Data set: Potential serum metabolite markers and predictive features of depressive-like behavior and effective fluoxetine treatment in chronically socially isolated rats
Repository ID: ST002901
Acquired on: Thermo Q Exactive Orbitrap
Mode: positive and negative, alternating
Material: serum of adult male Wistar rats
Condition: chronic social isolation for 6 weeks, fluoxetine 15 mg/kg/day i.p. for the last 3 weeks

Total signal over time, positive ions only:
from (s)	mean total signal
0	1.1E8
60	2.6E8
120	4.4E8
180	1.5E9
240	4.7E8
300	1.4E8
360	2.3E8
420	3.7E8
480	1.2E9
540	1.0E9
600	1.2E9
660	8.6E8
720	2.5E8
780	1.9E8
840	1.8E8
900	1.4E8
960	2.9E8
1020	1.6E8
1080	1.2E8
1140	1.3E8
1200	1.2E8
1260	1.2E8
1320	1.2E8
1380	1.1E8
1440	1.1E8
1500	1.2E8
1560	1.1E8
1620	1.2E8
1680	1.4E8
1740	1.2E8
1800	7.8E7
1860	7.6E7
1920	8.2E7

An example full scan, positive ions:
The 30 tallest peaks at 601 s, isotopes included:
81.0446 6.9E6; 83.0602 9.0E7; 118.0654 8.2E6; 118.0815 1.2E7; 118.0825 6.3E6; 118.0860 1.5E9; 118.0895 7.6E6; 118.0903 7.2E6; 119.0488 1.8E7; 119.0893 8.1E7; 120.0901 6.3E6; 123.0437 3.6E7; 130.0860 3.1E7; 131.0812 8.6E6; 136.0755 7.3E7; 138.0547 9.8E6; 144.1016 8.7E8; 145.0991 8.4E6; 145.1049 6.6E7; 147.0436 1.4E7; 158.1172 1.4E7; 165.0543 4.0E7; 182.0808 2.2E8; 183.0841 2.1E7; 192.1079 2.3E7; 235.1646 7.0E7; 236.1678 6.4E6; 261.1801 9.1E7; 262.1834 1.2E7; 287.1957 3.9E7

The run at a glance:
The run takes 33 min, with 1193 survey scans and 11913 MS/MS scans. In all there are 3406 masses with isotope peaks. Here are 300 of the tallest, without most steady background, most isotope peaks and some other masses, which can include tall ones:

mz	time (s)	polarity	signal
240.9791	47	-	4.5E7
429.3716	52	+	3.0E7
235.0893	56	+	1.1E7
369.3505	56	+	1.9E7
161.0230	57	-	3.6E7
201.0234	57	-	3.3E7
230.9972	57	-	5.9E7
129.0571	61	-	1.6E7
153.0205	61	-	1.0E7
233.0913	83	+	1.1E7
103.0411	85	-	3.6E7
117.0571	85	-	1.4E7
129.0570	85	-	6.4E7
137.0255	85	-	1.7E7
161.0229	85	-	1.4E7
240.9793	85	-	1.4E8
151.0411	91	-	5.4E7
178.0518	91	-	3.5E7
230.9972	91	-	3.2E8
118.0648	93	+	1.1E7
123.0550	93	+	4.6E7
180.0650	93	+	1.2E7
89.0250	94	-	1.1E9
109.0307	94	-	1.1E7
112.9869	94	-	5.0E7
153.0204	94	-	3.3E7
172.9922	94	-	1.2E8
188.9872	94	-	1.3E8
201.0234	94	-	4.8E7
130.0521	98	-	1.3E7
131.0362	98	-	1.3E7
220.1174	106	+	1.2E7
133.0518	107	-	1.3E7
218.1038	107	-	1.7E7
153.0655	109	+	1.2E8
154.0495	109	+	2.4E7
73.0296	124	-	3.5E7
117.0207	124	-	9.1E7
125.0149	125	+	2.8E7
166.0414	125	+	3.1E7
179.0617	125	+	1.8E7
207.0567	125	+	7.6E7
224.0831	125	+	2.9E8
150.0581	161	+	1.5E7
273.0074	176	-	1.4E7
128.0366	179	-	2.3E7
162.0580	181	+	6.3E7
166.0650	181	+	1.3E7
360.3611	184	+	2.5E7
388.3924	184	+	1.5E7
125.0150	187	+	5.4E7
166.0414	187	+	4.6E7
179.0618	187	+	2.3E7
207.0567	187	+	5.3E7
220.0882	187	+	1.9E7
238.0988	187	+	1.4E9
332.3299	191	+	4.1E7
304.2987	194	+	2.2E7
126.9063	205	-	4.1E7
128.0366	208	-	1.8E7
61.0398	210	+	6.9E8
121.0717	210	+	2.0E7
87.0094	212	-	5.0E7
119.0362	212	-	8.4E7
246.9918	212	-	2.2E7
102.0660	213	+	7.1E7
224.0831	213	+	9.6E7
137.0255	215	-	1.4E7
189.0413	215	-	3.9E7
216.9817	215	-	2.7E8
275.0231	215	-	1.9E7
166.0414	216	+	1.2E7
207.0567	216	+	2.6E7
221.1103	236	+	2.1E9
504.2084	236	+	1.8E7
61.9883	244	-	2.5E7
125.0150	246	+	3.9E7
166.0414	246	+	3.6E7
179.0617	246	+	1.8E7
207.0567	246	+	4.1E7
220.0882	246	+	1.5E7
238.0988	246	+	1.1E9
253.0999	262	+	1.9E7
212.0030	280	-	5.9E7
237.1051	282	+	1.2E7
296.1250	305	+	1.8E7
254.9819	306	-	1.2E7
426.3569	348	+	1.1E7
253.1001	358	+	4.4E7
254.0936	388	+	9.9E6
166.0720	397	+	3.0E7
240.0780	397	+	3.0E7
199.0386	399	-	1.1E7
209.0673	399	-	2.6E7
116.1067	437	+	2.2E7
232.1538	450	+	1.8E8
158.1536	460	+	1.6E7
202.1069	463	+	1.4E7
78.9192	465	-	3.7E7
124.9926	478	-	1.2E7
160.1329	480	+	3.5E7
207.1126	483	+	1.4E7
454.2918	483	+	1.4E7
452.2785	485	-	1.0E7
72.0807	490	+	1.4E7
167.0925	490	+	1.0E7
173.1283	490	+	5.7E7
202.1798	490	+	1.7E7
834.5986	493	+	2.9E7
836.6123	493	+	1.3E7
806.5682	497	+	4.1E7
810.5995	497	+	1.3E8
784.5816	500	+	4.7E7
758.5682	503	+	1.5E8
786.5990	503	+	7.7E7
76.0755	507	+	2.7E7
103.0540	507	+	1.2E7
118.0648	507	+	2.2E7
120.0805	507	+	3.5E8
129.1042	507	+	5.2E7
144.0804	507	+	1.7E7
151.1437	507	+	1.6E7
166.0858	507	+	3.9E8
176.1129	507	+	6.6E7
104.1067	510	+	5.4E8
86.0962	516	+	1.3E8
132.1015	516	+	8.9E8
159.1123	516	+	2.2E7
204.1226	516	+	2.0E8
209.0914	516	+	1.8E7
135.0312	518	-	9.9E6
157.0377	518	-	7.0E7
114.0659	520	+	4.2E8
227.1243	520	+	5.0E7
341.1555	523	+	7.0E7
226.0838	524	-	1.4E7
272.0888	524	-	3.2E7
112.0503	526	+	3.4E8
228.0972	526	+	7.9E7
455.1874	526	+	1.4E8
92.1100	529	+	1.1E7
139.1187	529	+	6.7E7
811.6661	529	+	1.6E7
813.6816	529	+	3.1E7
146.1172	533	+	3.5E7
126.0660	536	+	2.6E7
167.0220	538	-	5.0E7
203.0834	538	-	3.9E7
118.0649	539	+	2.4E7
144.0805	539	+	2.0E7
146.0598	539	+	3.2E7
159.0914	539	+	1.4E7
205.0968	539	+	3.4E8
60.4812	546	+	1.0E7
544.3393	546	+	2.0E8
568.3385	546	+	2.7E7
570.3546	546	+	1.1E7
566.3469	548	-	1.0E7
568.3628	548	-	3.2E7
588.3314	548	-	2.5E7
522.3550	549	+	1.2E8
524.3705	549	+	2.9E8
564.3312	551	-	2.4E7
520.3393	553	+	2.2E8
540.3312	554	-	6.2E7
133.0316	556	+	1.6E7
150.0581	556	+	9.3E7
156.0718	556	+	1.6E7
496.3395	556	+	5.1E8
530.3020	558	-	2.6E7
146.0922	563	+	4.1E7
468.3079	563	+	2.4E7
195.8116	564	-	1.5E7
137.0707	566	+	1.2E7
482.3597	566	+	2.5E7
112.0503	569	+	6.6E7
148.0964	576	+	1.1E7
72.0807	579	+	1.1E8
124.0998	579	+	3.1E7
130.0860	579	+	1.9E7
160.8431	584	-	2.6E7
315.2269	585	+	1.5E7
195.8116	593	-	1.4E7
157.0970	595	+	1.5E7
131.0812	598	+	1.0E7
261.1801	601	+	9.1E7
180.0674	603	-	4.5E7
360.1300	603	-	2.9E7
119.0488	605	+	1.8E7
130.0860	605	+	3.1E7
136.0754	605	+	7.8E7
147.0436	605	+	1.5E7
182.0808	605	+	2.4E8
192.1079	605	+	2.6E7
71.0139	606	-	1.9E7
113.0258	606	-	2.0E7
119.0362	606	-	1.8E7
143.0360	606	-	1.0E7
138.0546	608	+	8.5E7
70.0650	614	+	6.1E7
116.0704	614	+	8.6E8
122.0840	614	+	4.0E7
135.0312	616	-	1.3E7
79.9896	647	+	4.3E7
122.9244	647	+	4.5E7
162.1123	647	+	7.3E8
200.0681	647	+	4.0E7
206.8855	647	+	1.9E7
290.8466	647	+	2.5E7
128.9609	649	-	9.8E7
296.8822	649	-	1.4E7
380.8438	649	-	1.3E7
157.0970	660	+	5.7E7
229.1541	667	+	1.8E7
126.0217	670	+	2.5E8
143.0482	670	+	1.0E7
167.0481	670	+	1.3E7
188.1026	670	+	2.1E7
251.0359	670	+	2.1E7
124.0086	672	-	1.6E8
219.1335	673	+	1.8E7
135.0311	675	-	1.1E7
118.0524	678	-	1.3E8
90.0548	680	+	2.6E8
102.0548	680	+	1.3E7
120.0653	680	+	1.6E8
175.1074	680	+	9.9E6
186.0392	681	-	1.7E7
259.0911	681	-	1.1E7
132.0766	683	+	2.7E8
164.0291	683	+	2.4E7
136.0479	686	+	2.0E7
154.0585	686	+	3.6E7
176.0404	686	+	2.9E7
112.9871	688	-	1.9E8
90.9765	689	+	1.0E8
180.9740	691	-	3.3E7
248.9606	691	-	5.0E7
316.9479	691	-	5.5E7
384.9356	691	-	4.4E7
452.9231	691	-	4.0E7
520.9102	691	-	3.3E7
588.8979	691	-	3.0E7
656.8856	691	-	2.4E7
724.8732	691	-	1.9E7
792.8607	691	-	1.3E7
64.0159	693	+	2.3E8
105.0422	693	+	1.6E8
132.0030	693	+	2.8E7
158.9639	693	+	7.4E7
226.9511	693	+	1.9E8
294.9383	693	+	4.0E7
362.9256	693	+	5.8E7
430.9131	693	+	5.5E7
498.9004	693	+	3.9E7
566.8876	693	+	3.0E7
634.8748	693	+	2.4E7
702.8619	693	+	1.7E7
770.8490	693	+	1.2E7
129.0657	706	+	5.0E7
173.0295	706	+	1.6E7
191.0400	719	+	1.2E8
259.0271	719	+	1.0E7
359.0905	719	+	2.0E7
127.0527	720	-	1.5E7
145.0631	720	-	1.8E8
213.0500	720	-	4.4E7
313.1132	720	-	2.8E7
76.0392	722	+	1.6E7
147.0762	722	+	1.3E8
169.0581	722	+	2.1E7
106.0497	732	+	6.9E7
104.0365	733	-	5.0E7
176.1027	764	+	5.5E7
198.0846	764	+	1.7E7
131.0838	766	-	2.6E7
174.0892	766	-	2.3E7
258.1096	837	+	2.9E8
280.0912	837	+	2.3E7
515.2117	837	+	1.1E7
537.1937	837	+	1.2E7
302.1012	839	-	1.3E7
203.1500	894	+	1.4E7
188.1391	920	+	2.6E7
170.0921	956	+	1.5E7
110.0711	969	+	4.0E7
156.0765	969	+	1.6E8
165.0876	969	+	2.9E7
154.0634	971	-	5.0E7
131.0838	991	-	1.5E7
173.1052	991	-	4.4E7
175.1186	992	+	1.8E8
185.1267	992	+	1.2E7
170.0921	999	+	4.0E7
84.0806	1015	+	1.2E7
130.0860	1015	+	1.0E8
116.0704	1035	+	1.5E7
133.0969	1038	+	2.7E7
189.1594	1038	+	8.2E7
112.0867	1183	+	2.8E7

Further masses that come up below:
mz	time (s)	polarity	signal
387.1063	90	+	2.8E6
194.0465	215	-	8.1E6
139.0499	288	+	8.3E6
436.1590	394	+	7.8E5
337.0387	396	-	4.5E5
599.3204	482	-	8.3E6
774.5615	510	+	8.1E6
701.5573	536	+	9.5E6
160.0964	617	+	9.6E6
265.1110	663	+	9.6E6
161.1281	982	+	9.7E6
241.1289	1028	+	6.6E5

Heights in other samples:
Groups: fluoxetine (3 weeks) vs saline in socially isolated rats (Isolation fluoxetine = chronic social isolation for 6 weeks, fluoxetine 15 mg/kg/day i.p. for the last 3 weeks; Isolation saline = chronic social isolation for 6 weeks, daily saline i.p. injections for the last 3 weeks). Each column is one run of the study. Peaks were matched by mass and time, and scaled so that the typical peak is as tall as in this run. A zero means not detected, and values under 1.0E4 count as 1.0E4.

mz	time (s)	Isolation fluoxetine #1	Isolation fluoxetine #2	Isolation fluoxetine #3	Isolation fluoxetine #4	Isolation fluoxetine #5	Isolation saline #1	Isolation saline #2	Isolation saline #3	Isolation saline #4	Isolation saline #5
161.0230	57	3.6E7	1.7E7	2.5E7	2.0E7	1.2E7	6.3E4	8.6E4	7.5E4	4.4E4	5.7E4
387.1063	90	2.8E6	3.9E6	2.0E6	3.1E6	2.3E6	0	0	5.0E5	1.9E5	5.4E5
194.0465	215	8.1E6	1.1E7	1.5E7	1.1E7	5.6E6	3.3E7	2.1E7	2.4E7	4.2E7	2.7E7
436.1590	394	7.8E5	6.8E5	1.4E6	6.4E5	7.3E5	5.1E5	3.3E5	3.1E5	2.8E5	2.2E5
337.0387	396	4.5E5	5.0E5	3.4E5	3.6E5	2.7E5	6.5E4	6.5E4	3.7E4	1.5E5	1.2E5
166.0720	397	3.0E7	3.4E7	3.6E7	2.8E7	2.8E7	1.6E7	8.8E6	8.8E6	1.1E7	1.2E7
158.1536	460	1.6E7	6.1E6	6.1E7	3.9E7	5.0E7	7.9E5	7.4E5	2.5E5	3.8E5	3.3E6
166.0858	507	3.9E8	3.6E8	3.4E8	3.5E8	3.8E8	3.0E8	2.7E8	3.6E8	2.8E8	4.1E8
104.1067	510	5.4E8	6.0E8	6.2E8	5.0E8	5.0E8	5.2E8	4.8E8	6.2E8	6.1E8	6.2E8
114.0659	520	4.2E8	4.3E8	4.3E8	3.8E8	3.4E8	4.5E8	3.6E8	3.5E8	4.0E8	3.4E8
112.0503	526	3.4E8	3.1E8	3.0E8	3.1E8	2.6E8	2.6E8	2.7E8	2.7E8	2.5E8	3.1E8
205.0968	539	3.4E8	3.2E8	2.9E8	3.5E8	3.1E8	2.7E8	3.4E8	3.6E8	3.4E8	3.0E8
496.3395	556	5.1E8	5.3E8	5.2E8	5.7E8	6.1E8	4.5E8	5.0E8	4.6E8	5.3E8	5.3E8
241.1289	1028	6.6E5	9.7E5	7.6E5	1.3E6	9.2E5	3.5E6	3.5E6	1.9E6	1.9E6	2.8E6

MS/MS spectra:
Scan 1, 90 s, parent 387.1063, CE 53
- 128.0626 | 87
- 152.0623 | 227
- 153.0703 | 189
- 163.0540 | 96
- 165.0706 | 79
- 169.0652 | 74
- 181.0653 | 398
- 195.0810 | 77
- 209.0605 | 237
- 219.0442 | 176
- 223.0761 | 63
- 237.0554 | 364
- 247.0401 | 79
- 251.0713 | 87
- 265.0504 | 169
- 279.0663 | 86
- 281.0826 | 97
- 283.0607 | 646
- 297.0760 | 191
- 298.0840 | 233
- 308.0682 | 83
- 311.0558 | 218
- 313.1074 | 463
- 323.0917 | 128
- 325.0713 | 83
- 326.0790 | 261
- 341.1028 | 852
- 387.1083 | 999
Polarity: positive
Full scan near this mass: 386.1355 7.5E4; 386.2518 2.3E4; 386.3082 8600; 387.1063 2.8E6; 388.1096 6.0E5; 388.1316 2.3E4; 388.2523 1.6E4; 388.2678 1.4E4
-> C20H19O8+; most likely C20H18O8 as [M+H]+. No structure assigned.
Peak formulas, by exact mass:
  m/z 387.1083 C20H19O8+ (precursor)
  m/z 341.1028 C19H17O6+ (loss of CH2O2)
  m/z 326.0790 C18H14O6+•
  m/z 325.0713 C18H13O6+ (loss of C2H6O2)
  m/z 323.0917 C19H15O5+ (loss of CH2O2 + H2O)
  m/z 313.1074 C18H17O5+ (loss of C2H2O3)
  m/z 311.0558 C17H11O6+ (loss of C3H8O2)
  m/z 298.0840 C17H14O5+•
  m/z 297.0760 C17H13O5+ (loss of C3H6O3)
  m/z 283.0607 C16H11O5+
  m/z 281.0826 C17H13O4+
  m/z 279.0663 C17H11O4+
  m/z 265.0504 C16H9O4+
  m/z 251.0713 C16H11O3+
  m/z 237.0554 C15H9O3+
  m/z 223.0761 C15H11O2+
  m/z 209.0605 C14H9O2+
  m/z 195.0810 C14H11O+
  m/z 181.0653 C13H9O+
  m/z 169.0652 C12H9O+
  m/z 165.0706 C13H9+
  m/z 163.0540 C13H7+
  m/z 153.0703 C12H9+
  m/z 152.0623 C12H8+•
  m/z 128.0626 C10H8+•

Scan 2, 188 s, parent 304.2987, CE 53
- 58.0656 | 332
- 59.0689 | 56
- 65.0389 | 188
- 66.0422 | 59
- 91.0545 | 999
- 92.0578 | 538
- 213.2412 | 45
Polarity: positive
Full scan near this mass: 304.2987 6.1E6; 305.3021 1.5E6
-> Benzododecinium, CCCCCCCCCCCC[N+](C)(C)Cc1ccccc1 or a close isomer (C21H38N, [M]+). Likely class: Benzene and substituted derivatives.
Peak formulas, by exact mass:
  m/z 91.0545 C7H7+
  m/z 65.0389 C5H5+
  m/z 58.0656 C3H8N+

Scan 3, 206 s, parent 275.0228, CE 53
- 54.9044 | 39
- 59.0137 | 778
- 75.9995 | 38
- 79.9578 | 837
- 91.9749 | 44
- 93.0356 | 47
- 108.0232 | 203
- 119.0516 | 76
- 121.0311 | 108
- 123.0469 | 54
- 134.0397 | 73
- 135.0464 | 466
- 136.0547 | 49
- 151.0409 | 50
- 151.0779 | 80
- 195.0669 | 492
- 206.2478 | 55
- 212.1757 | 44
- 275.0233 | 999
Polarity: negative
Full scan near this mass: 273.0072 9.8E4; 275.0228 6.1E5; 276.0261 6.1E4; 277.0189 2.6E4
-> Putatively Dihydro-ferulic acid sulfate (C10H12O7S, [M-H]-): COc1cc(CCC(=O)O)ccc1OS(=O)(=O)O. Class: Phenylpropanoids and polyketides > Phenylpropanoic acids.
Peak formulas, by exact mass:
  m/z 275.0233 C10H11O7S- (precursor)
  m/z 195.0669 C10H11O4- (loss of SO3)
  m/z 151.0779 C9H11O2-
  m/z 151.0409 C8H7O3-
  m/z 135.0464 C8H7O2-
  m/z 119.0516 C8H7O-
  m/z 59.0137 C2H3O2- acetate or sugar cross-ring ion

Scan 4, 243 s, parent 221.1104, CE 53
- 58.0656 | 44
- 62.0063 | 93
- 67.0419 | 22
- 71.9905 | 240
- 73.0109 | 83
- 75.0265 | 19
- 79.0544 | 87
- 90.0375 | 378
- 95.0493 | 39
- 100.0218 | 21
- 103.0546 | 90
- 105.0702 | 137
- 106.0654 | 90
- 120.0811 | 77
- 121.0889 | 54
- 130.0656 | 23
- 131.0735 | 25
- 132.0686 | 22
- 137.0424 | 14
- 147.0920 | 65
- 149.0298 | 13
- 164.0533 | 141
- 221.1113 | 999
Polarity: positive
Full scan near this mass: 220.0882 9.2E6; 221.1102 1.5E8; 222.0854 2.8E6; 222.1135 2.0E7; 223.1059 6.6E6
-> Neutral formula C12H16N2S ([M+H]+); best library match Xylazine, SMILES Cc1cccc(C)c1NC1=NCCCS1. Belongs to Benzene and substituted derivatives.
Peak formulas, by exact mass:
  m/z 221.1113 C12H17N2S+ (precursor)
  m/z 164.0533 C9H10NS+ (loss of C3H7N)
  m/z 147.0920 C9H11N2+ (loss of C3H6S)
  m/z 137.0424 C8H9S+ (loss of C4H8N2)
  m/z 130.0656 C9H8N+ (loss of C3H9NS)
  m/z 121.0889 C8H11N+•
  m/z 120.0811 C8H10N+
  m/z 106.0654 C7H8N+
  m/z 105.0702 C8H9+
  m/z 103.0546 C8H7+
  m/z 100.0218 C4H6NS+
  m/z 90.0375 C3H8NS+
  m/z 79.0544 C6H7+
  m/z 75.0265 C3H7S+
  m/z 73.0109 C3H5S+
  m/z 71.9905 C2H2NS+
  m/z 62.0063 CH4NS+
  m/z 58.0656 C3H8N+

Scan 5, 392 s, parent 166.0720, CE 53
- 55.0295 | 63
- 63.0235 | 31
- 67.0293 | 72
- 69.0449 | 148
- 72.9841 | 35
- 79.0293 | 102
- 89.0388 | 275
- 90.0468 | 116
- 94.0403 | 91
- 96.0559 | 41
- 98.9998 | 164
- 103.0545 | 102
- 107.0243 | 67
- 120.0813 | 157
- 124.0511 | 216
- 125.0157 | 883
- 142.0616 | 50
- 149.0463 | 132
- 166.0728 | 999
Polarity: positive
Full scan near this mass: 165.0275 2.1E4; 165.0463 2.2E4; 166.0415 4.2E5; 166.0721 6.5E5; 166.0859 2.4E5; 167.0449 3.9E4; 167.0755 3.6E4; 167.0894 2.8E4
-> C6H8N5O+; most likely C6H7N5O as [M+H]+. No structure assigned. Much of the strong signal is not assigned to this ion. The spectrum may be mixed.

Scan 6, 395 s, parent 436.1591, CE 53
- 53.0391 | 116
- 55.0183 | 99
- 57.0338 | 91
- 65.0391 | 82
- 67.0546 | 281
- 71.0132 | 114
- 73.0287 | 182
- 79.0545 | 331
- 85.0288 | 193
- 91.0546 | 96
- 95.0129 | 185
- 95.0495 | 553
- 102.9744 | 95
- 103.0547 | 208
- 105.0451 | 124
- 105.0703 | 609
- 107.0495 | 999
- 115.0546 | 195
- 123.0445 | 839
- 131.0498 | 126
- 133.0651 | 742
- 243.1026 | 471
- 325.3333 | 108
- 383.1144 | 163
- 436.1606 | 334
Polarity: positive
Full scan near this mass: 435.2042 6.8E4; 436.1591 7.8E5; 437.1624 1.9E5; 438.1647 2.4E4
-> C21H26NO9+; most likely C21H22O9 as [M+NH4]+. No structure assigned. Likely class: Isoflavonoids.
Structure candidates for C21H22O9 [M+NH4]+, most likely first:
  0.33 Equol 7-O-glucuronide, O=C(O)C1OC(Oc2ccc3c(c2)OCC(c2ccc(O)cc2)C3)C(O)C(O)C1O
  0.06 Equol 4'-O-glucuronide, O=C(O)C1OC(Oc2ccc(C3COc4cc(O)ccc4C3)cc2)C(O)C(O)C1O
  0.61 other
Peak formulas, by exact mass:
  m/z 436.1606 C21H26NO9+ (precursor)
  m/z 383.1144 C21H19O7+ (loss of 2 H2O + NH3)
  m/z 243.1026 C15H15O3+
  m/z 133.0651 C9H9O+
  m/z 131.0498 C9H7O+
  m/z 123.0445 C7H7O2+
  m/z 115.0546 C9H7+
  m/z 107.0495 C7H7O+
  m/z 105.0703 C8H9+
  m/z 103.0547 C8H7+
  m/z 95.0495 C6H7O+
  m/z 95.0129 C5H3O2+
  m/z 91.0546 C7H7+
  m/z 85.0288 C4H5O2+
  m/z 79.0545 C6H7+
  m/z 73.0287 C3H5O2+
  m/z 71.0132 C3H3O2+
  m/z 67.0546 C5H7+
  m/z 65.0391 C5H5+
  m/z 57.0338 C3H5O+
  m/z 55.0183 C3H3O+
  m/z 53.0391 C4H5+

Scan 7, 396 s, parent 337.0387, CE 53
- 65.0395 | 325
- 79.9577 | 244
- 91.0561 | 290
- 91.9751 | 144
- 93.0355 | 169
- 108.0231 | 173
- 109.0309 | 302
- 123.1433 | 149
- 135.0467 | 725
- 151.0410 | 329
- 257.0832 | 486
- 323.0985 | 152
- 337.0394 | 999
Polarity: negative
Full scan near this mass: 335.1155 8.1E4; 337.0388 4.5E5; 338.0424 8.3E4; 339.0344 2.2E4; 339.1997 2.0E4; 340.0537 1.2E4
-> C15H13O7S-; most likely C15H14O7S as [M-H]-. No structure assigned.
Peak formulas, by exact mass:
  m/z 337.0394 C15H13O7S- (precursor)
  m/z 257.0832 C15H13O4- (loss of SO3)
  m/z 151.0410 C8H7O3-
  m/z 93.0355 C6H5O-
  m/z 91.0561 C7H7-
  m/z 65.0395 C5H5-

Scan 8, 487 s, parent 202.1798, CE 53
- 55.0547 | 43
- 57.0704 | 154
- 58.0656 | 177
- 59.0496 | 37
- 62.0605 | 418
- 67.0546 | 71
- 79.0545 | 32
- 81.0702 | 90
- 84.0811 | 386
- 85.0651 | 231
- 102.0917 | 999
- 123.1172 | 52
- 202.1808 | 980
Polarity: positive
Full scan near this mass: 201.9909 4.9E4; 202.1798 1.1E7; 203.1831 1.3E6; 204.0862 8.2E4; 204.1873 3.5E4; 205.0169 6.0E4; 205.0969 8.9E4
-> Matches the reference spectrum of 4-Hydroxy-1-(2-hydroxyethyl)-2,2,6,6-tetramethylpiperidine. Formula C11H23NO2, ion [M+H]+, structure CC1(C)CC(O)CC(C)(C)N1CCO.
Peak formulas, by exact mass:
  m/z 202.1808 C11H24NO2+ (precursor)
  m/z 123.1172 C9H15+
  m/z 102.0917 C5H12NO+
  m/z 85.0651 C5H9O+
  m/z 84.0811 C5H10N+ tetrahydropyridinium (piperidine type)
  m/z 81.0702 C6H9+
  m/z 67.0546 C5H7+
  m/z 62.0605 C2H8NO+
  m/z 59.0496 C3H7O+
  m/z 58.0656 C3H8N+
  m/z 57.0704 C4H9+
  m/z 55.0547 C4H7+

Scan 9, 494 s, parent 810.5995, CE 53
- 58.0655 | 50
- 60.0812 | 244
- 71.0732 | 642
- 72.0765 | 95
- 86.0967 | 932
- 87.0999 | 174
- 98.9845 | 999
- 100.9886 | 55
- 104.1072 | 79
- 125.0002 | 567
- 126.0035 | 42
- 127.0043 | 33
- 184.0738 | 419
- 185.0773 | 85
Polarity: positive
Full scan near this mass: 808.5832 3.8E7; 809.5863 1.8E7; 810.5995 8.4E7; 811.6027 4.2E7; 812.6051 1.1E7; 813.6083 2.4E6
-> [M+H]+ of PC 38:4, C46H84NO8P.
Peak formulas, by exact mass:
  m/z 184.0738 C5H15NO4P+
  m/z 125.0002 C2H6O4P+
  m/z 104.1072 C5H14NO+
  m/z 98.9845 H4O4P+
  m/z 86.0967 C5H12N+
  m/z 60.0812 C3H10N+
  m/z 58.0655 C3H8N+

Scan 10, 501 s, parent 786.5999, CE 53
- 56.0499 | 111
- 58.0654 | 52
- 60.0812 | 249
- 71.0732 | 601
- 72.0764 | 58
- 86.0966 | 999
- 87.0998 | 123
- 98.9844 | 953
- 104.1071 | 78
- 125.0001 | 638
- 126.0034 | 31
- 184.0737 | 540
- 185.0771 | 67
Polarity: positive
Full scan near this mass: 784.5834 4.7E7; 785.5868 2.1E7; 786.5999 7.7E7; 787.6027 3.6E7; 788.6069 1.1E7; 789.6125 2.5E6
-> Lipid: PC 36:2 (C44H84NO8P, [M+H]+). Only the total of carbons and double bonds is known.
Peak formulas, by exact mass:
  m/z 184.0737 C5H15NO4P+
  m/z 125.0001 C2H6O4P+
  m/z 104.1071 C5H14NO+
  m/z 98.9844 H4O4P+
  m/z 86.0966 C5H12N+
  m/z 60.0812 C3H10N+
  m/z 58.0654 C3H8N+
  m/z 56.0499 C3H6N+

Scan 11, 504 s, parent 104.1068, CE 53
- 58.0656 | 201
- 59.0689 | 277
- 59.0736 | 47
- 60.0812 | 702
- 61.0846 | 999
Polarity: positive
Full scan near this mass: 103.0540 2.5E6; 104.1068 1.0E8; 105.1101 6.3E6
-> C5H14NO, seen as [M]+; assigned to Choline, C[N+](C)(C)CCO. Much of the strong signal is not assigned to this ion.

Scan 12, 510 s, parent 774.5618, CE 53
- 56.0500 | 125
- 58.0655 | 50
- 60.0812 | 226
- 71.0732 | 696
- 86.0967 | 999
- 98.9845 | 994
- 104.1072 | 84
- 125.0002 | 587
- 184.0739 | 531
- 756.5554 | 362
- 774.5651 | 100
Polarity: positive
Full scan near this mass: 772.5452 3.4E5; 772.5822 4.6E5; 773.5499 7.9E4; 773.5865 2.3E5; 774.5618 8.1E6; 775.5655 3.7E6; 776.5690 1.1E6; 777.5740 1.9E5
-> Tentatively the lipid PC 34:2;O (C42H80NO9P, [M+H]+).
Peak formulas, by exact mass:
  m/z 774.5651 C42H81NO9P+ (precursor)
  m/z 756.5554 C42H79NO8P+ (loss of H2O)
  m/z 184.0739 C5H15NO4P+
  m/z 125.0002 C2H6O4P+
  m/z 104.1072 C5H14NO+
  m/z 98.9845 H4O4P+
  m/z 86.0967 C5H12N+
  m/z 60.0812 C3H10N+
  m/z 58.0655 C3H8N+
  m/z 56.0500 C3H6N+

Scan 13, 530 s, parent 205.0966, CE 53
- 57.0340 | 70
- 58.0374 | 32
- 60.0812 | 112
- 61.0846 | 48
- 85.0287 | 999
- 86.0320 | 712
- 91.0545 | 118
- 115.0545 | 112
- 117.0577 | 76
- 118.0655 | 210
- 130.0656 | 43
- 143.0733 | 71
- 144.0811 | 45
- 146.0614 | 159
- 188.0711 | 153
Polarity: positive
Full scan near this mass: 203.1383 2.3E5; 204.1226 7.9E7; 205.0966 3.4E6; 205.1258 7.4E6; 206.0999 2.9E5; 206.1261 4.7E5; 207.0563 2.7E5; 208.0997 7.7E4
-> Likely Tryptophan, NC(Cc1c[nH]c2ccccc12)C(=O)O (C11H12N2O2, [M+H]+). The spectrum may be mixed.
Structure candidates for C11H12N2O2 [M+H]+, most likely first:
  0.84 Tryptophan, NC(Cc1c[nH]c2ccccc12)C(=O)O
  0.16 other
Peak formulas, by exact mass:
  m/z 188.0711 C11H10NO2+ (loss of NH3)
  m/z 146.0614 C9H8NO+ (loss of C2H5NO)
  m/z 144.0811 C10H10N+ (loss of CH3NO2)
  m/z 130.0656 C9H8N+ indolylmethyl (quinolinium)
  m/z 118.0655 C8H8N+ (loss of C3H5NO2)
  m/z 115.0545 C9H7+ (loss of C2H6N2O2)
  m/z 91.0545 C7H7+
  m/z 85.0287 C4H5O2+
  m/z 57.0340 C3H5O+

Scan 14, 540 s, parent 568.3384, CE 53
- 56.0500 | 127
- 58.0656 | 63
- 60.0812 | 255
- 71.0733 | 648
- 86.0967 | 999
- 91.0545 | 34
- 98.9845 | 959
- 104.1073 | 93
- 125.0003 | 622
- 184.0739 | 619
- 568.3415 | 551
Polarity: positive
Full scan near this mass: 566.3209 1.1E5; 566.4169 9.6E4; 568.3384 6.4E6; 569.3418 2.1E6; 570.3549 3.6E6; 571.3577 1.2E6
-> lysophosphatidylcholine; LPC 22:6; C30H50NO7P; [M+H]+.
Peak formulas, by exact mass:
  m/z 568.3415 C30H51NO7P+ (precursor)
  m/z 184.0739 C5H15NO4P+
  m/z 125.0003 C2H6O4P+
  m/z 104.1073 C5H14NO+
  m/z 98.9845 H4O4P+
  m/z 86.0967 C5H12N+
  m/z 60.0812 C3H10N+
  m/z 58.0656 C3H8N+
  m/z 56.0500 C3H6N+

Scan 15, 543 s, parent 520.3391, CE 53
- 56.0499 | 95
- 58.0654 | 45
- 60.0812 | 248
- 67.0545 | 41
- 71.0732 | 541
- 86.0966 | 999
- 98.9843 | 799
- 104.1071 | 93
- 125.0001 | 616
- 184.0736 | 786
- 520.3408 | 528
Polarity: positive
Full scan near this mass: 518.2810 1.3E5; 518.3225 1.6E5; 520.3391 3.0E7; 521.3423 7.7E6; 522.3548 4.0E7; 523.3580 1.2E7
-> Level 3: LPC 18:2 | C26H50NO7P | [M+H]+.
Peak formulas, by exact mass:
  m/z 520.3408 C26H51NO7P+ (precursor)
  m/z 184.0736 C5H15NO4P+
  m/z 125.0001 C2H6O4P+
  m/z 104.1071 C5H14NO+
  m/z 98.9843 H4O4P+
  m/z 86.0966 C5H12N+
  m/z 67.0545 C5H7+
  m/z 60.0812 C3H10N+
  m/z 58.0654 C3H8N+
  m/z 56.0499 C3H6N+

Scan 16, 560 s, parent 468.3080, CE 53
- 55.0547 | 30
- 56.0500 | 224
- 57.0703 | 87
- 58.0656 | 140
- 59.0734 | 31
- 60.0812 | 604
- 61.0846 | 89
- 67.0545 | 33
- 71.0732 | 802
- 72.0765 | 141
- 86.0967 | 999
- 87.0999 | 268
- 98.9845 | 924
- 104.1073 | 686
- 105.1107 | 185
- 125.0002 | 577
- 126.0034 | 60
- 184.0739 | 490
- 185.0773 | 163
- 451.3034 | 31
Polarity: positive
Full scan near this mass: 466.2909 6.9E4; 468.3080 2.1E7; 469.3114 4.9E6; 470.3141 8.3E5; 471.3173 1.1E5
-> LPC 14:0, C22H46NO7P, [M+H]+; lysophosphatidylcholine by its class-specific fragments.
Peak formulas, by exact mass:
  m/z 184.0739 C5H15NO4P+
  m/z 125.0002 C2H6O4P+
  m/z 104.1073 C5H14NO+
  m/z 98.9845 H4O4P+
  m/z 86.0967 C5H12N+
  m/z 60.0812 C3H10N+
  m/z 58.0656 C3H8N+
  m/z 57.0703 C4H9+
  m/z 56.0500 C3H6N+

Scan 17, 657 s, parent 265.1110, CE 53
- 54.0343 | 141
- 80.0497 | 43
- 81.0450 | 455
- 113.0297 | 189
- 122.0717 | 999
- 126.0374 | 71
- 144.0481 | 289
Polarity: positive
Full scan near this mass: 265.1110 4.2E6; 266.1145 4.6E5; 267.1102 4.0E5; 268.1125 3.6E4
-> C12H17N4OS, seen as [M]+. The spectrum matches Thiamine, Cc1ncc(C[n+]2csc(CCO)c2C)c(=N)[nH]1 (MSI level 2). Belongs to Organoheterocyclic compounds / Diazines.
Peak formulas, by exact mass:
  m/z 144.0481 C6H10NOS+
  m/z 126.0374 C6H8NS+
  m/z 122.0717 C6H8N3+
  m/z 81.0450 C4H5N2+
  m/z 80.0497 C5H6N+
  m/z 54.0343 C3H4N+

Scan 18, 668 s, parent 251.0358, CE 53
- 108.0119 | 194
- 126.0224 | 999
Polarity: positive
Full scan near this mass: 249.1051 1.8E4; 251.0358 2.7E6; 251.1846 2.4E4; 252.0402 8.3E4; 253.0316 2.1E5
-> Likely Taurine, NCCS(=O)(=O)O (C2H7NO3S, [2M+H]+). Likely class: Organic sulfonic acids and derivatives. Another ion of the same compound would help confirm this.
Peak formulas, by exact mass:
  m/z 126.0224 C2H8NO3S+
  m/z 108.0119 C2H6NO2S+

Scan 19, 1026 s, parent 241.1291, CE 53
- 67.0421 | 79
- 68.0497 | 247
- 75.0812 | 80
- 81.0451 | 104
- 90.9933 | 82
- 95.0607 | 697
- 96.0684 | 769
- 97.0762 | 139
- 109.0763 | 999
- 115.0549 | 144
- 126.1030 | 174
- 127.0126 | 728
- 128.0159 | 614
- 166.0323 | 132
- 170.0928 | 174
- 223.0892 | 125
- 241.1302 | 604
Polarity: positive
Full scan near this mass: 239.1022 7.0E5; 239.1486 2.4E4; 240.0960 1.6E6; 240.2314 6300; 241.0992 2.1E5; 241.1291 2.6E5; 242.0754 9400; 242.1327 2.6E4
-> [M+H]+ of C10H16N4O3; best candidate, uncertain: Anserine, Cn1cncc1CC(NC(=O)CCN)C(=O)O. Likely class: Carboxylic acids and derivatives.
Structure candidates for C10H16N4O3 [M+H]+, most likely first:
  0.64 Anserine, Cn1cncc1CC(NC(=O)CCN)C(=O)O
  0.04 CC(NC(=O)C(N)Cc1cncn1C)C(=O)O
  0.03 CC(N)C(=O)NC(Cc1cncn1C)C(=O)O
  0.29 other
Peak formulas, by exact mass:
  m/z 241.1302 C10H17N4O3+ (precursor)
  m/z 170.0928 C7H12N3O2+ (loss of C3H5NO)
  m/z 126.1030 C6H12N3+
  m/z 109.0763 C6H9N2+
  m/z 97.0762 C5H9N2+
  m/z 95.0607 C5H7N2+
  m/z 81.0451 C4H5N2+
  m/z 75.0812 C4H11O+
  m/z 68.0497 C4H6N+

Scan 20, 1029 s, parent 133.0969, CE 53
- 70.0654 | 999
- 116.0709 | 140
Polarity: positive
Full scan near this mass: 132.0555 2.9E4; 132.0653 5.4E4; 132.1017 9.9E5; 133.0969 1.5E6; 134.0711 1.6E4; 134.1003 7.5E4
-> Likely Ornithine, NCCCC(N)C(=O)O (C5H12N2O2, [M+H]+). Likely class: Carboxylic acids and derivatives.
Structure candidates for C5H12N2O2 [M+H]+, most likely first:
  0.83 Ornithine, NCCCC(N)C(=O)O
  0.17 other
Peak formulas, by exact mass:
  m/z 116.0709 C5H10NO2+ (loss of NH3)
  m/z 70.0654 C4H8N+ (loss of CH5NO2)

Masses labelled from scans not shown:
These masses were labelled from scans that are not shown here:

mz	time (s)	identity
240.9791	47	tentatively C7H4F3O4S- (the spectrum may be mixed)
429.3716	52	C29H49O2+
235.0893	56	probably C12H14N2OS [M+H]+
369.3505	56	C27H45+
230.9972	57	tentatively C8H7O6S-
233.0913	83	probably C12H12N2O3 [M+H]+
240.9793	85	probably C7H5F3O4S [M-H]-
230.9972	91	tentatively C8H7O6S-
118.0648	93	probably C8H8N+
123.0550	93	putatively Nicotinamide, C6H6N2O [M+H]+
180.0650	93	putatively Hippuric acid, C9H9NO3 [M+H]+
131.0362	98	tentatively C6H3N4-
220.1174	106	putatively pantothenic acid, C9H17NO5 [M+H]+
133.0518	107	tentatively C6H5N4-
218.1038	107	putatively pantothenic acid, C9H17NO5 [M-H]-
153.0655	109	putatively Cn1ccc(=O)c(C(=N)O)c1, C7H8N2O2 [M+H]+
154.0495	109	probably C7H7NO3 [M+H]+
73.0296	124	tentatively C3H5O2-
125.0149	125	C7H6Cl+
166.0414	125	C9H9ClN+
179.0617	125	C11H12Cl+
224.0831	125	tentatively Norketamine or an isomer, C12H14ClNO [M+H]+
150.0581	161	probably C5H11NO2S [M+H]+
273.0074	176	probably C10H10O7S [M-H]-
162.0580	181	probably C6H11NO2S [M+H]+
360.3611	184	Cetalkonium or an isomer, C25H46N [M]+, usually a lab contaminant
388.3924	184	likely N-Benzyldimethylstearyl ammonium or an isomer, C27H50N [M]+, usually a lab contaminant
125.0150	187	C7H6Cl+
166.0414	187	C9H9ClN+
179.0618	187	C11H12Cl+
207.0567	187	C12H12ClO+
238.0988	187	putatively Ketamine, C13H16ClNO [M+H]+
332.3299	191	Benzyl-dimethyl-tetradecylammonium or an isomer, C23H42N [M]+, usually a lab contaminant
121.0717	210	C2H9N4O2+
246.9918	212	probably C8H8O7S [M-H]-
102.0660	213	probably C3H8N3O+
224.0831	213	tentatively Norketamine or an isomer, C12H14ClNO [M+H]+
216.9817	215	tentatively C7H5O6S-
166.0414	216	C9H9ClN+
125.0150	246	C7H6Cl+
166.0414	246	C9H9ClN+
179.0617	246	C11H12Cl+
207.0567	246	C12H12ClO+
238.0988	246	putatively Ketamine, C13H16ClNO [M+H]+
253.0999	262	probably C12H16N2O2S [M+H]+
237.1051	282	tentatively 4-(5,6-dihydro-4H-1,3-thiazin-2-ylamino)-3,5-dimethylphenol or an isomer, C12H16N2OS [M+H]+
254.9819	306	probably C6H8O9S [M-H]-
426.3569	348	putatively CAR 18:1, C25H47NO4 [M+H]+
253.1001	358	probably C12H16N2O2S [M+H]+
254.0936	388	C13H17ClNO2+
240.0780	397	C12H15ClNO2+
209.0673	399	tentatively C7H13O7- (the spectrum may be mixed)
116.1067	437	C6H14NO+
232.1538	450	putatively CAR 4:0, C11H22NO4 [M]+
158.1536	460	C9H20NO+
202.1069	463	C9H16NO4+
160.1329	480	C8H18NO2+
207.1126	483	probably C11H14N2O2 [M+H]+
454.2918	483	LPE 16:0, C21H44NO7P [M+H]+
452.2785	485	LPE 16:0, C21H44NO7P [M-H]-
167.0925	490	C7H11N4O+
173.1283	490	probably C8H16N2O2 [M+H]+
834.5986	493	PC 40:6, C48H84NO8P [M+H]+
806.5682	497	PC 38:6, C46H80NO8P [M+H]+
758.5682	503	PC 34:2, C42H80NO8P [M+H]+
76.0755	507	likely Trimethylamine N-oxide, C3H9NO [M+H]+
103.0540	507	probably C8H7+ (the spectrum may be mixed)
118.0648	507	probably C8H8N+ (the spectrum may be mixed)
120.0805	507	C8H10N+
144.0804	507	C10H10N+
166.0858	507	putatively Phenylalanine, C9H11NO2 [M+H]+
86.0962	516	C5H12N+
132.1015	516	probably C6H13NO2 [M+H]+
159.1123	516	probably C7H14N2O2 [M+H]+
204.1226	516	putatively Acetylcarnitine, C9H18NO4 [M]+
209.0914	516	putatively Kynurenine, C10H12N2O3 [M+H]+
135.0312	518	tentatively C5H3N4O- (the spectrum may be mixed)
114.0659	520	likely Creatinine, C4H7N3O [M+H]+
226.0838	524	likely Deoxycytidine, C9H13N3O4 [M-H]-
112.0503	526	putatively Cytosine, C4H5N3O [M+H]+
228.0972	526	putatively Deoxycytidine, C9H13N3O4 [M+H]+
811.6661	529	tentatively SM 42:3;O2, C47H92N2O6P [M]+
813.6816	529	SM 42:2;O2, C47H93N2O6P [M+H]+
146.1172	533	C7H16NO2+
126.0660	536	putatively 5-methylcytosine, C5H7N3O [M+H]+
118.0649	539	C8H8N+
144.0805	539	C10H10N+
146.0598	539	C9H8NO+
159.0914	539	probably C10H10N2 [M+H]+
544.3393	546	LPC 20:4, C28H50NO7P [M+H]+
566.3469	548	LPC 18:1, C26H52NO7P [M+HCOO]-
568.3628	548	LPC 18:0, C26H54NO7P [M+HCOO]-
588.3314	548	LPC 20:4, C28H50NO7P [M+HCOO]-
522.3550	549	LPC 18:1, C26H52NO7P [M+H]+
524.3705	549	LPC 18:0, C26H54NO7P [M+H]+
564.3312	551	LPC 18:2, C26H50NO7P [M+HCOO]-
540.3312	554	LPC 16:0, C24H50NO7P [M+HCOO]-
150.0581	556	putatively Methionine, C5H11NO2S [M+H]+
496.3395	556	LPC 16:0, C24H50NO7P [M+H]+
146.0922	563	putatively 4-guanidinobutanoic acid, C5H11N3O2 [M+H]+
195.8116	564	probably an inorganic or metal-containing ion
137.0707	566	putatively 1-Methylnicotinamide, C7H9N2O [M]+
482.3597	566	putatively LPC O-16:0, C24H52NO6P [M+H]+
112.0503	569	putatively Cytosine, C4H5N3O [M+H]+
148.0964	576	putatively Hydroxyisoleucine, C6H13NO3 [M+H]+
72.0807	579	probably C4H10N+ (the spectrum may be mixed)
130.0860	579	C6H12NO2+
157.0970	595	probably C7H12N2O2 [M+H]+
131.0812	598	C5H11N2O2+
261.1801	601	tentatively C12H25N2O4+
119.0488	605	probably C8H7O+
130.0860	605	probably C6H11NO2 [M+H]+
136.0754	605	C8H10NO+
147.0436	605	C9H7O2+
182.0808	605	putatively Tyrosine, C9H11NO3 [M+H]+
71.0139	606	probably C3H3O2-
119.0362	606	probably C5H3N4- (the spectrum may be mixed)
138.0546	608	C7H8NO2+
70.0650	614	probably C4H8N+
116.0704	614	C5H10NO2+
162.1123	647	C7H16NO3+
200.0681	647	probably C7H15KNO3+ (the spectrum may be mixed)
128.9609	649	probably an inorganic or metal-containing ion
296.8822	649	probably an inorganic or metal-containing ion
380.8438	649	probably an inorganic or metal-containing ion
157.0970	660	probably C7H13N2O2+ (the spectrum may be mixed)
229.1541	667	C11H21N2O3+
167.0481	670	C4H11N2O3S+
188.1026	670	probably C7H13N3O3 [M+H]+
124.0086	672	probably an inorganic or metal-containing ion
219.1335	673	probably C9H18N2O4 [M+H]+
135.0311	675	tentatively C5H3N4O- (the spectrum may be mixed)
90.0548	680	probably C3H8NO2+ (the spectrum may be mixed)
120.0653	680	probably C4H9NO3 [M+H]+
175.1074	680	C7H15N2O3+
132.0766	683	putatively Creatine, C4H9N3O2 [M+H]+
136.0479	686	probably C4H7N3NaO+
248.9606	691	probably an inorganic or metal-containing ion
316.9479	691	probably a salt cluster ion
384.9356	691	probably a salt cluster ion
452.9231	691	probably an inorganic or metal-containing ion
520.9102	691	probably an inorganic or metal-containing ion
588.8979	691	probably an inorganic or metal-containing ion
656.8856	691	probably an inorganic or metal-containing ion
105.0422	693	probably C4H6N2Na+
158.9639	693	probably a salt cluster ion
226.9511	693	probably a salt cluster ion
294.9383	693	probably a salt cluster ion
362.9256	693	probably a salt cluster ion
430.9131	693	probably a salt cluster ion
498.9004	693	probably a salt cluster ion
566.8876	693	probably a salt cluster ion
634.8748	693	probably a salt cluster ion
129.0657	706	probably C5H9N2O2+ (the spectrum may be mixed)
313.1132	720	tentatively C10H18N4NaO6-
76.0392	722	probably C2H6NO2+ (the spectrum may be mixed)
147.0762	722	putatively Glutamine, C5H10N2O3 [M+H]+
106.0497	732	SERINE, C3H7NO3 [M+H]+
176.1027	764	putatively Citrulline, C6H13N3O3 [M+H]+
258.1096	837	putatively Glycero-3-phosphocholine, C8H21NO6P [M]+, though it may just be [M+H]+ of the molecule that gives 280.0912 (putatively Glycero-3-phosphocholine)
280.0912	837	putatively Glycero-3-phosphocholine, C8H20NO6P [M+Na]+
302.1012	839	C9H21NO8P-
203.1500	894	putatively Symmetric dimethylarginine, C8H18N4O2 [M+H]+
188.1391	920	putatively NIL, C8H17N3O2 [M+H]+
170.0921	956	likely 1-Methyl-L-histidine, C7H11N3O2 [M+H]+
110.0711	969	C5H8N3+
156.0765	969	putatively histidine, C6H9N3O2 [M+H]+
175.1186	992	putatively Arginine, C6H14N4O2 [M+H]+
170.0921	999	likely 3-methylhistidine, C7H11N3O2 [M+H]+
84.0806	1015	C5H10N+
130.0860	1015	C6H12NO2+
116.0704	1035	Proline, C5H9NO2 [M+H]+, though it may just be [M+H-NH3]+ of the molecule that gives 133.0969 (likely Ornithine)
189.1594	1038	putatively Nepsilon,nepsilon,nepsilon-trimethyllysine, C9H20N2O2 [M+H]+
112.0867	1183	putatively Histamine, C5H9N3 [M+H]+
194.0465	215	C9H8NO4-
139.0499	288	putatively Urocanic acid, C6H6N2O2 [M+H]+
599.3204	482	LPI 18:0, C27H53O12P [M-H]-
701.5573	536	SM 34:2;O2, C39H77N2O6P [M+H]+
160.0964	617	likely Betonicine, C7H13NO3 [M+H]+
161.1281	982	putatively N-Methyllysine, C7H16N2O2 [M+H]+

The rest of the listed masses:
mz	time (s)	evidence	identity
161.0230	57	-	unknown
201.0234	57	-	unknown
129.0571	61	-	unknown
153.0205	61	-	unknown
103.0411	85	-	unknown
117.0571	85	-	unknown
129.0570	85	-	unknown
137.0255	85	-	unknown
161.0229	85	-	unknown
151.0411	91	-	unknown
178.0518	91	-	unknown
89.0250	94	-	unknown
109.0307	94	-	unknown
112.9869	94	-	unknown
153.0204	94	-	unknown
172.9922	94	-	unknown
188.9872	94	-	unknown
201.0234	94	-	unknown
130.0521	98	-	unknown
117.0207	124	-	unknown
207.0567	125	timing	probably [M+H-NH3]+ of the molecule that gives 224.0831 (tentatively Norketamine or an isomer)
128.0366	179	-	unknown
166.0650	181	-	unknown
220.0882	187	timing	probably [M+H-H2O]+ of the molecule that gives 238.0988 (putatively Ketamine)
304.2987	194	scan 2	Benzododecinium or an isomer, C21H38N [M]+, usually a lab contaminant
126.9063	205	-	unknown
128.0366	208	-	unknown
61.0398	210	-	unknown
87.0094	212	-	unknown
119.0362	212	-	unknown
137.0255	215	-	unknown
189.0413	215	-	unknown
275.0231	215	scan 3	putatively Dihydro-ferulic acid sulfate, C10H12O7S [M-H]-
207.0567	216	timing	probably [M+H-NH3]+ of the molecule that gives 224.0831 (tentatively Norketamine or an isomer)
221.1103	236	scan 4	putatively Xylazine, C12H16N2S [M+H]+
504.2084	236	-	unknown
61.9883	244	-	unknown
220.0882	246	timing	probably [M+H-H2O]+ of the molecule that gives 238.0988 (putatively Ketamine)
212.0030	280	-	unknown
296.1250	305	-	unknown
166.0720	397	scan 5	probably C6H7N5O [M+H]+ (the spectrum may be mixed)
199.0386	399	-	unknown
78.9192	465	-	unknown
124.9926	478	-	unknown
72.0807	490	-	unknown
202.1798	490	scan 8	putatively 4-Hydroxy-1-(2-hydroxyethyl)-2,2,6,6-tetramethylpiperidine, C11H23NO2 [M+H]+, usually a lab contaminant
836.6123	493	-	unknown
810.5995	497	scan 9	PC 38:4, C46H84NO8P [M+H]+
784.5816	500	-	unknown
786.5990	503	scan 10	PC 36:2, C44H84NO8P [M+H]+
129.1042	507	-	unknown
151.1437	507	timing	probably [2M+H]+ of the molecule that gives 76.0755 (likely Trimethylamine N-oxide)
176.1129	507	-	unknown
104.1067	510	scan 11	likely Choline, C5H14NO [M]+ (the spectrum may be mixed)
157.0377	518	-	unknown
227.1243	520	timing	probably [2M+H]+ of the molecule that gives 114.0659 (likely Creatinine)
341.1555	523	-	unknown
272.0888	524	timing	probably [M+HCOO]- of the molecule that gives 226.0838 (likely Deoxycytidine)
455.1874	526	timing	probably [2M+H]+ of the molecule that gives 228.0972 (putatively Deoxycytidine)
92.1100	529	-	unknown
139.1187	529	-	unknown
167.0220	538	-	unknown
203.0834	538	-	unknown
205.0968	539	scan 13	likely Tryptophan, C11H12N2O2 [M+H]+ (the spectrum may be mixed)
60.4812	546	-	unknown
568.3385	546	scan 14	LPC 22:6, C30H50NO7P [M+H]+
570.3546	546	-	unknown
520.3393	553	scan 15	LPC 18:2, C26H50NO7P [M+H]+
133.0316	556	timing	probably [M+H-NH3]+ of the molecule that gives 150.0581 (putatively Methionine)
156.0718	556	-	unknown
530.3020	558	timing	probably [M+Cl]- of the molecule that gives 540.3312 (LPC 16:0)
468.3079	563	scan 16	LPC 14:0, C22H46NO7P [M+H]+
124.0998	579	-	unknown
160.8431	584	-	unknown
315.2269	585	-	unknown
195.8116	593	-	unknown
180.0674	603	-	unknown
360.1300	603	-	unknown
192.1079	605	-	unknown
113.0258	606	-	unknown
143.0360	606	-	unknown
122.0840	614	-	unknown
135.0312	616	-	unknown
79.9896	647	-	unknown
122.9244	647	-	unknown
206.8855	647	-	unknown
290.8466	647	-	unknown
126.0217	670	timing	probably [M+H]+ of the molecule that gives 251.0359 (likely Taurine)
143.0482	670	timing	probably [M+NH4]+ of the molecule that gives 251.0359 (likely Taurine)
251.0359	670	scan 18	likely Taurine, C2H7NO3S [2M+H]+
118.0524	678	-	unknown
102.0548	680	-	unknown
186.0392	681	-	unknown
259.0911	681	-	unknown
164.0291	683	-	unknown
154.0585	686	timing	probably [M+Na]+ of the molecule that gives 132.0766 (putatively Creatine)
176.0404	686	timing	probably [M+2Na-H]+ of the molecule that gives 132.0766 (putatively Creatine)
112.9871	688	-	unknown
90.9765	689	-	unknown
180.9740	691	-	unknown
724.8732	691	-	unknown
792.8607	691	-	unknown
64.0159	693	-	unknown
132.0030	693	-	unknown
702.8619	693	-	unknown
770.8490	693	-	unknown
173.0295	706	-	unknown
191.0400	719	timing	probably [M+2Na-H]+ of the molecule that gives 147.0762 (putatively Glutamine)
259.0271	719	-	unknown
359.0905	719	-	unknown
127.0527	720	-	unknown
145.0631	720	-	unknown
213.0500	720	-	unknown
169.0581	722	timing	probably [M+Na]+ of the molecule that gives 147.0762 (putatively Glutamine)
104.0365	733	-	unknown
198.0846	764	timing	probably [M+Na]+ of the molecule that gives 176.1027 (putatively Citrulline)
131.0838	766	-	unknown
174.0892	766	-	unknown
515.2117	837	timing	probably [2M+H]+ of the molecule that gives 280.0912 (putatively Glycero-3-phosphocholine)
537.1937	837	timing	probably [2M+Na]+ of the molecule that gives 280.0912 (putatively Glycero-3-phosphocholine)
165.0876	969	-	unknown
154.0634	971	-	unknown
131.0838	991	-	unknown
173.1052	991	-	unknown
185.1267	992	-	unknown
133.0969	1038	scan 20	likely Ornithine, C5H12N2O2 [M+H]+
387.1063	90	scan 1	probably C20H18O8 [M+H]+
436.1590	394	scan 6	probably C21H22O9 [M+NH4]+
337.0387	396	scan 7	probably C15H14O7S [M-H]-
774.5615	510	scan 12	tentatively PC 34:2;O, C42H80NO9P [M+H]+
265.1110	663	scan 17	putatively Thiamine, C12H17N4OS [M]+
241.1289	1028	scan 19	tentatively Anserine, C10H16N4O3 [M+H]+

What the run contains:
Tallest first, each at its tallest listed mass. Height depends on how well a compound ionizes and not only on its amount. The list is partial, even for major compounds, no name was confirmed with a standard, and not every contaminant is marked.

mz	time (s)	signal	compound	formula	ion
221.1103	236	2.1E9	putatively Xylazine	C12H16N2S	[M+H]+
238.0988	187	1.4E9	putatively Ketamine	C13H16ClNO	[M+H]+
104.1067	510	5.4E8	likely Choline (the spectrum may be mixed)	C5H14NO	[M]+
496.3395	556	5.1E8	LPC 16:0	C24H50NO7P	[M+H]+
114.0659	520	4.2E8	likely Creatinine	C4H7N3O	[M+H]+
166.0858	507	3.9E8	putatively Phenylalanine	C9H11NO2	[M+H]+
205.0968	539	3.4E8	likely Tryptophan (the spectrum may be mixed)	C11H12N2O2	[M+H]+
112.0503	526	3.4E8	putatively Cytosine	C4H5N3O	[M+H]+
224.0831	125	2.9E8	tentatively Norketamine or an isomer	C12H14ClNO	[M+H]+
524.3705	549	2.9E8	LPC 18:0	C26H54NO7P	[M+H]+
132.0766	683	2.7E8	putatively Creatine	C4H9N3O2	[M+H]+
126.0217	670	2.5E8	likely Taurine	C2H7NO3S	probably [M+H]+
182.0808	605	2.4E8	putatively Tyrosine	C9H11NO3	[M+H]+
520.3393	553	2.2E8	LPC 18:2	C26H50NO7P	[M+H]+
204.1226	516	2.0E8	putatively Acetylcarnitine	C9H18NO4	[M]+
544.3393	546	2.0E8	LPC 20:4	C28H50NO7P	[M+H]+
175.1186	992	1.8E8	putatively Arginine	C6H14N4O2	[M+H]+
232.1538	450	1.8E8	putatively CAR 4:0	C11H22NO4	[M]+
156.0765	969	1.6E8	putatively histidine	C6H9N3O2	[M+H]+
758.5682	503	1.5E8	PC 34:2	C42H80NO8P	[M+H]+
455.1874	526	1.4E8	putatively Deoxycytidine	C9H13N3O4	probably [2M+H]+
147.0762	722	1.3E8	putatively Glutamine	C5H10N2O3	[M+H]+
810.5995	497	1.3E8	PC 38:4	C46H84NO8P	[M+H]+
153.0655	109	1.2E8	putatively Cn1ccc(=O)c(C(=N)O)c1	C7H8N2O2	[M+H]+
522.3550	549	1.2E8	LPC 18:1	C26H52NO7P	[M+H]+
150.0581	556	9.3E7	putatively Methionine	C5H11NO2S	[M+H]+
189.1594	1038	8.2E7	putatively Nepsilon,nepsilon,nepsilon-trimethyllysine	C9H20N2O2	[M+H]+
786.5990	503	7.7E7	PC 36:2	C44H84NO8P	[M+H]+
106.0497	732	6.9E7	SERINE	C3H7NO3	[M+H]+
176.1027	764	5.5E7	putatively Citrulline	C6H13N3O3	[M+H]+
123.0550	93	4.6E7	putatively Nicotinamide	C6H6N2O	[M+H]+
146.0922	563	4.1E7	putatively 4-guanidinobutanoic acid	C5H11N3O2	[M+H]+
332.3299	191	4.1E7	Benzyl-dimethyl-tetradecylammonium or an isomer, usually a lab contaminant	C23H42N	[M]+
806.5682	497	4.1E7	PC 38:6	C46H80NO8P	[M+H]+
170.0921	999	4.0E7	likely 3-methylhistidine	C7H11N3O2	[M+H]+
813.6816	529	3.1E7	SM 42:2;O2	C47H93N2O6P	[M+H]+
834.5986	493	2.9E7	PC 40:6	C48H84NO8P	[M+H]+
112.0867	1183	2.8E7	putatively Histamine	C5H9N3	[M+H]+
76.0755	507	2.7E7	likely Trimethylamine N-oxide	C3H9NO	[M+H]+
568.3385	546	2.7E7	LPC 22:6	C30H50NO7P	[M+H]+
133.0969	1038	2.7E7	likely Ornithine	C5H12N2O2	[M+H]+
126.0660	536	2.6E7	putatively 5-methylcytosine	C5H7N3O	[M+H]+
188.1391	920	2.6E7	putatively NIL	C8H17N3O2	[M+H]+
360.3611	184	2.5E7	Cetalkonium or an isomer, usually a lab contaminant	C25H46N	[M]+
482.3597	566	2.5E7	putatively LPC O-16:0	C24H52NO6P	[M+H]+
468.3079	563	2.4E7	LPC 14:0	C22H46NO7P	[M+H]+
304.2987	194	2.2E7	Benzododecinium or an isomer, usually a lab contaminant	C21H38N	[M]+
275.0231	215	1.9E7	putatively Dihydro-ferulic acid sulfate	C10H12O7S	[M-H]-
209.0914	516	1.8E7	putatively Kynurenine	C10H12N2O3	[M+H]+
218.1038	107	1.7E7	putatively pantothenic acid	C9H17NO5	[M-H]-
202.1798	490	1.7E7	putatively 4-Hydroxy-1-(2-hydroxyethyl)-2,2,6,6-tetramethylpiperidine, usually a lab contaminant	C11H23NO2	[M+H]+
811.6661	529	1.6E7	tentatively SM 42:3;O2	C47H92N2O6P	[M]+
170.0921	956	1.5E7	likely 1-Methyl-L-histidine	C7H11N3O2	[M+H]+
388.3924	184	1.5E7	likely N-Benzyldimethylstearyl ammonium or an isomer, usually a lab contaminant	C27H50N	[M]+
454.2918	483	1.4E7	LPE 16:0	C21H44NO7P	[M+H]+
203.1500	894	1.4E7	putatively Symmetric dimethylarginine	C8H18N4O2	[M+H]+
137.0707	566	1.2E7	putatively 1-Methylnicotinamide	C7H9N2O	[M]+
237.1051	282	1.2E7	tentatively 4-(5,6-dihydro-4H-1,3-thiazin-2-ylamino)-3,5-dimethylphenol or an isomer	C12H16N2OS	[M+H]+
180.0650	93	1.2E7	putatively Hippuric acid	C9H9NO3	[M+H]+
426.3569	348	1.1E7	putatively CAR 18:1	C25H47NO4	[M+H]+
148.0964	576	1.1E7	putatively Hydroxyisoleucine	C6H13NO3	[M+H]+
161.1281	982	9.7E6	putatively N-Methyllysine	C7H16N2O2	[M+H]+
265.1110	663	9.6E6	putatively Thiamine	C12H17N4OS	[M]+
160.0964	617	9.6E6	likely Betonicine	C7H13NO3	[M+H]+
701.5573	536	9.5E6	SM 34:2;O2	C39H77N2O6P	[M+H]+
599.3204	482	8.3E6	LPI 18:0	C27H53O12P	[M-H]-
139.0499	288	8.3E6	putatively Urocanic acid	C6H6N2O2	[M+H]+
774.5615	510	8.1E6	tentatively PC 34:2;O	C42H80NO9P	[M+H]+

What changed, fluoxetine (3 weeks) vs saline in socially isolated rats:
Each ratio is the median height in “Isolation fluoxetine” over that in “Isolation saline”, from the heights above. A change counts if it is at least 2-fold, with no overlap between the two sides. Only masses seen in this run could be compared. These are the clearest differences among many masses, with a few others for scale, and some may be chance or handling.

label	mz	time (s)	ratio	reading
unknown	161.0230	57	320	more in Isolation fluoxetine
C9H20NO+	158.1536	460	53	more in Isolation fluoxetine
probably C20H18O8 [M+H]+	387.1063	90	15	more in Isolation fluoxetine
probably C15H14O7S [M-H]-	337.0387	396	5.5	more in Isolation fluoxetine
probably C6H7N5O [M+H]+ (the spectrum may be mixed)	166.0720	397	2.7	more in Isolation fluoxetine
probably C21H22O9 [M+NH4]+	436.1590	394	2.4	more in Isolation fluoxetine
putatively Phenylalanine, C9H11NO2 [M+H]+	166.0858	507	1.2	not clearly different
likely Creatinine, C4H7N3O [M+H]+	114.0659	520	1.2	not clearly different
putatively Cytosine, C4H5N3O [M+H]+	112.0503	526	1.1	not clearly different
LPC 16:0, C24H50NO7P [M+H]+	496.3395	556	1.1	not clearly different
likely Tryptophan, C11H12N2O2 [M+H]+ (the spectrum may be mixed)	205.0968	539	0.94	not clearly different
likely Choline, C5H14NO [M]+ (the spectrum may be mixed)	104.1067	510	0.89	not clearly different
C9H8NO4-	194.0465	215	0.41	less in Isolation fluoxetine
tentatively Anserine, C10H16N4O3 [M+H]+	241.1289	1028	0.33	less in Isolation fluoxetine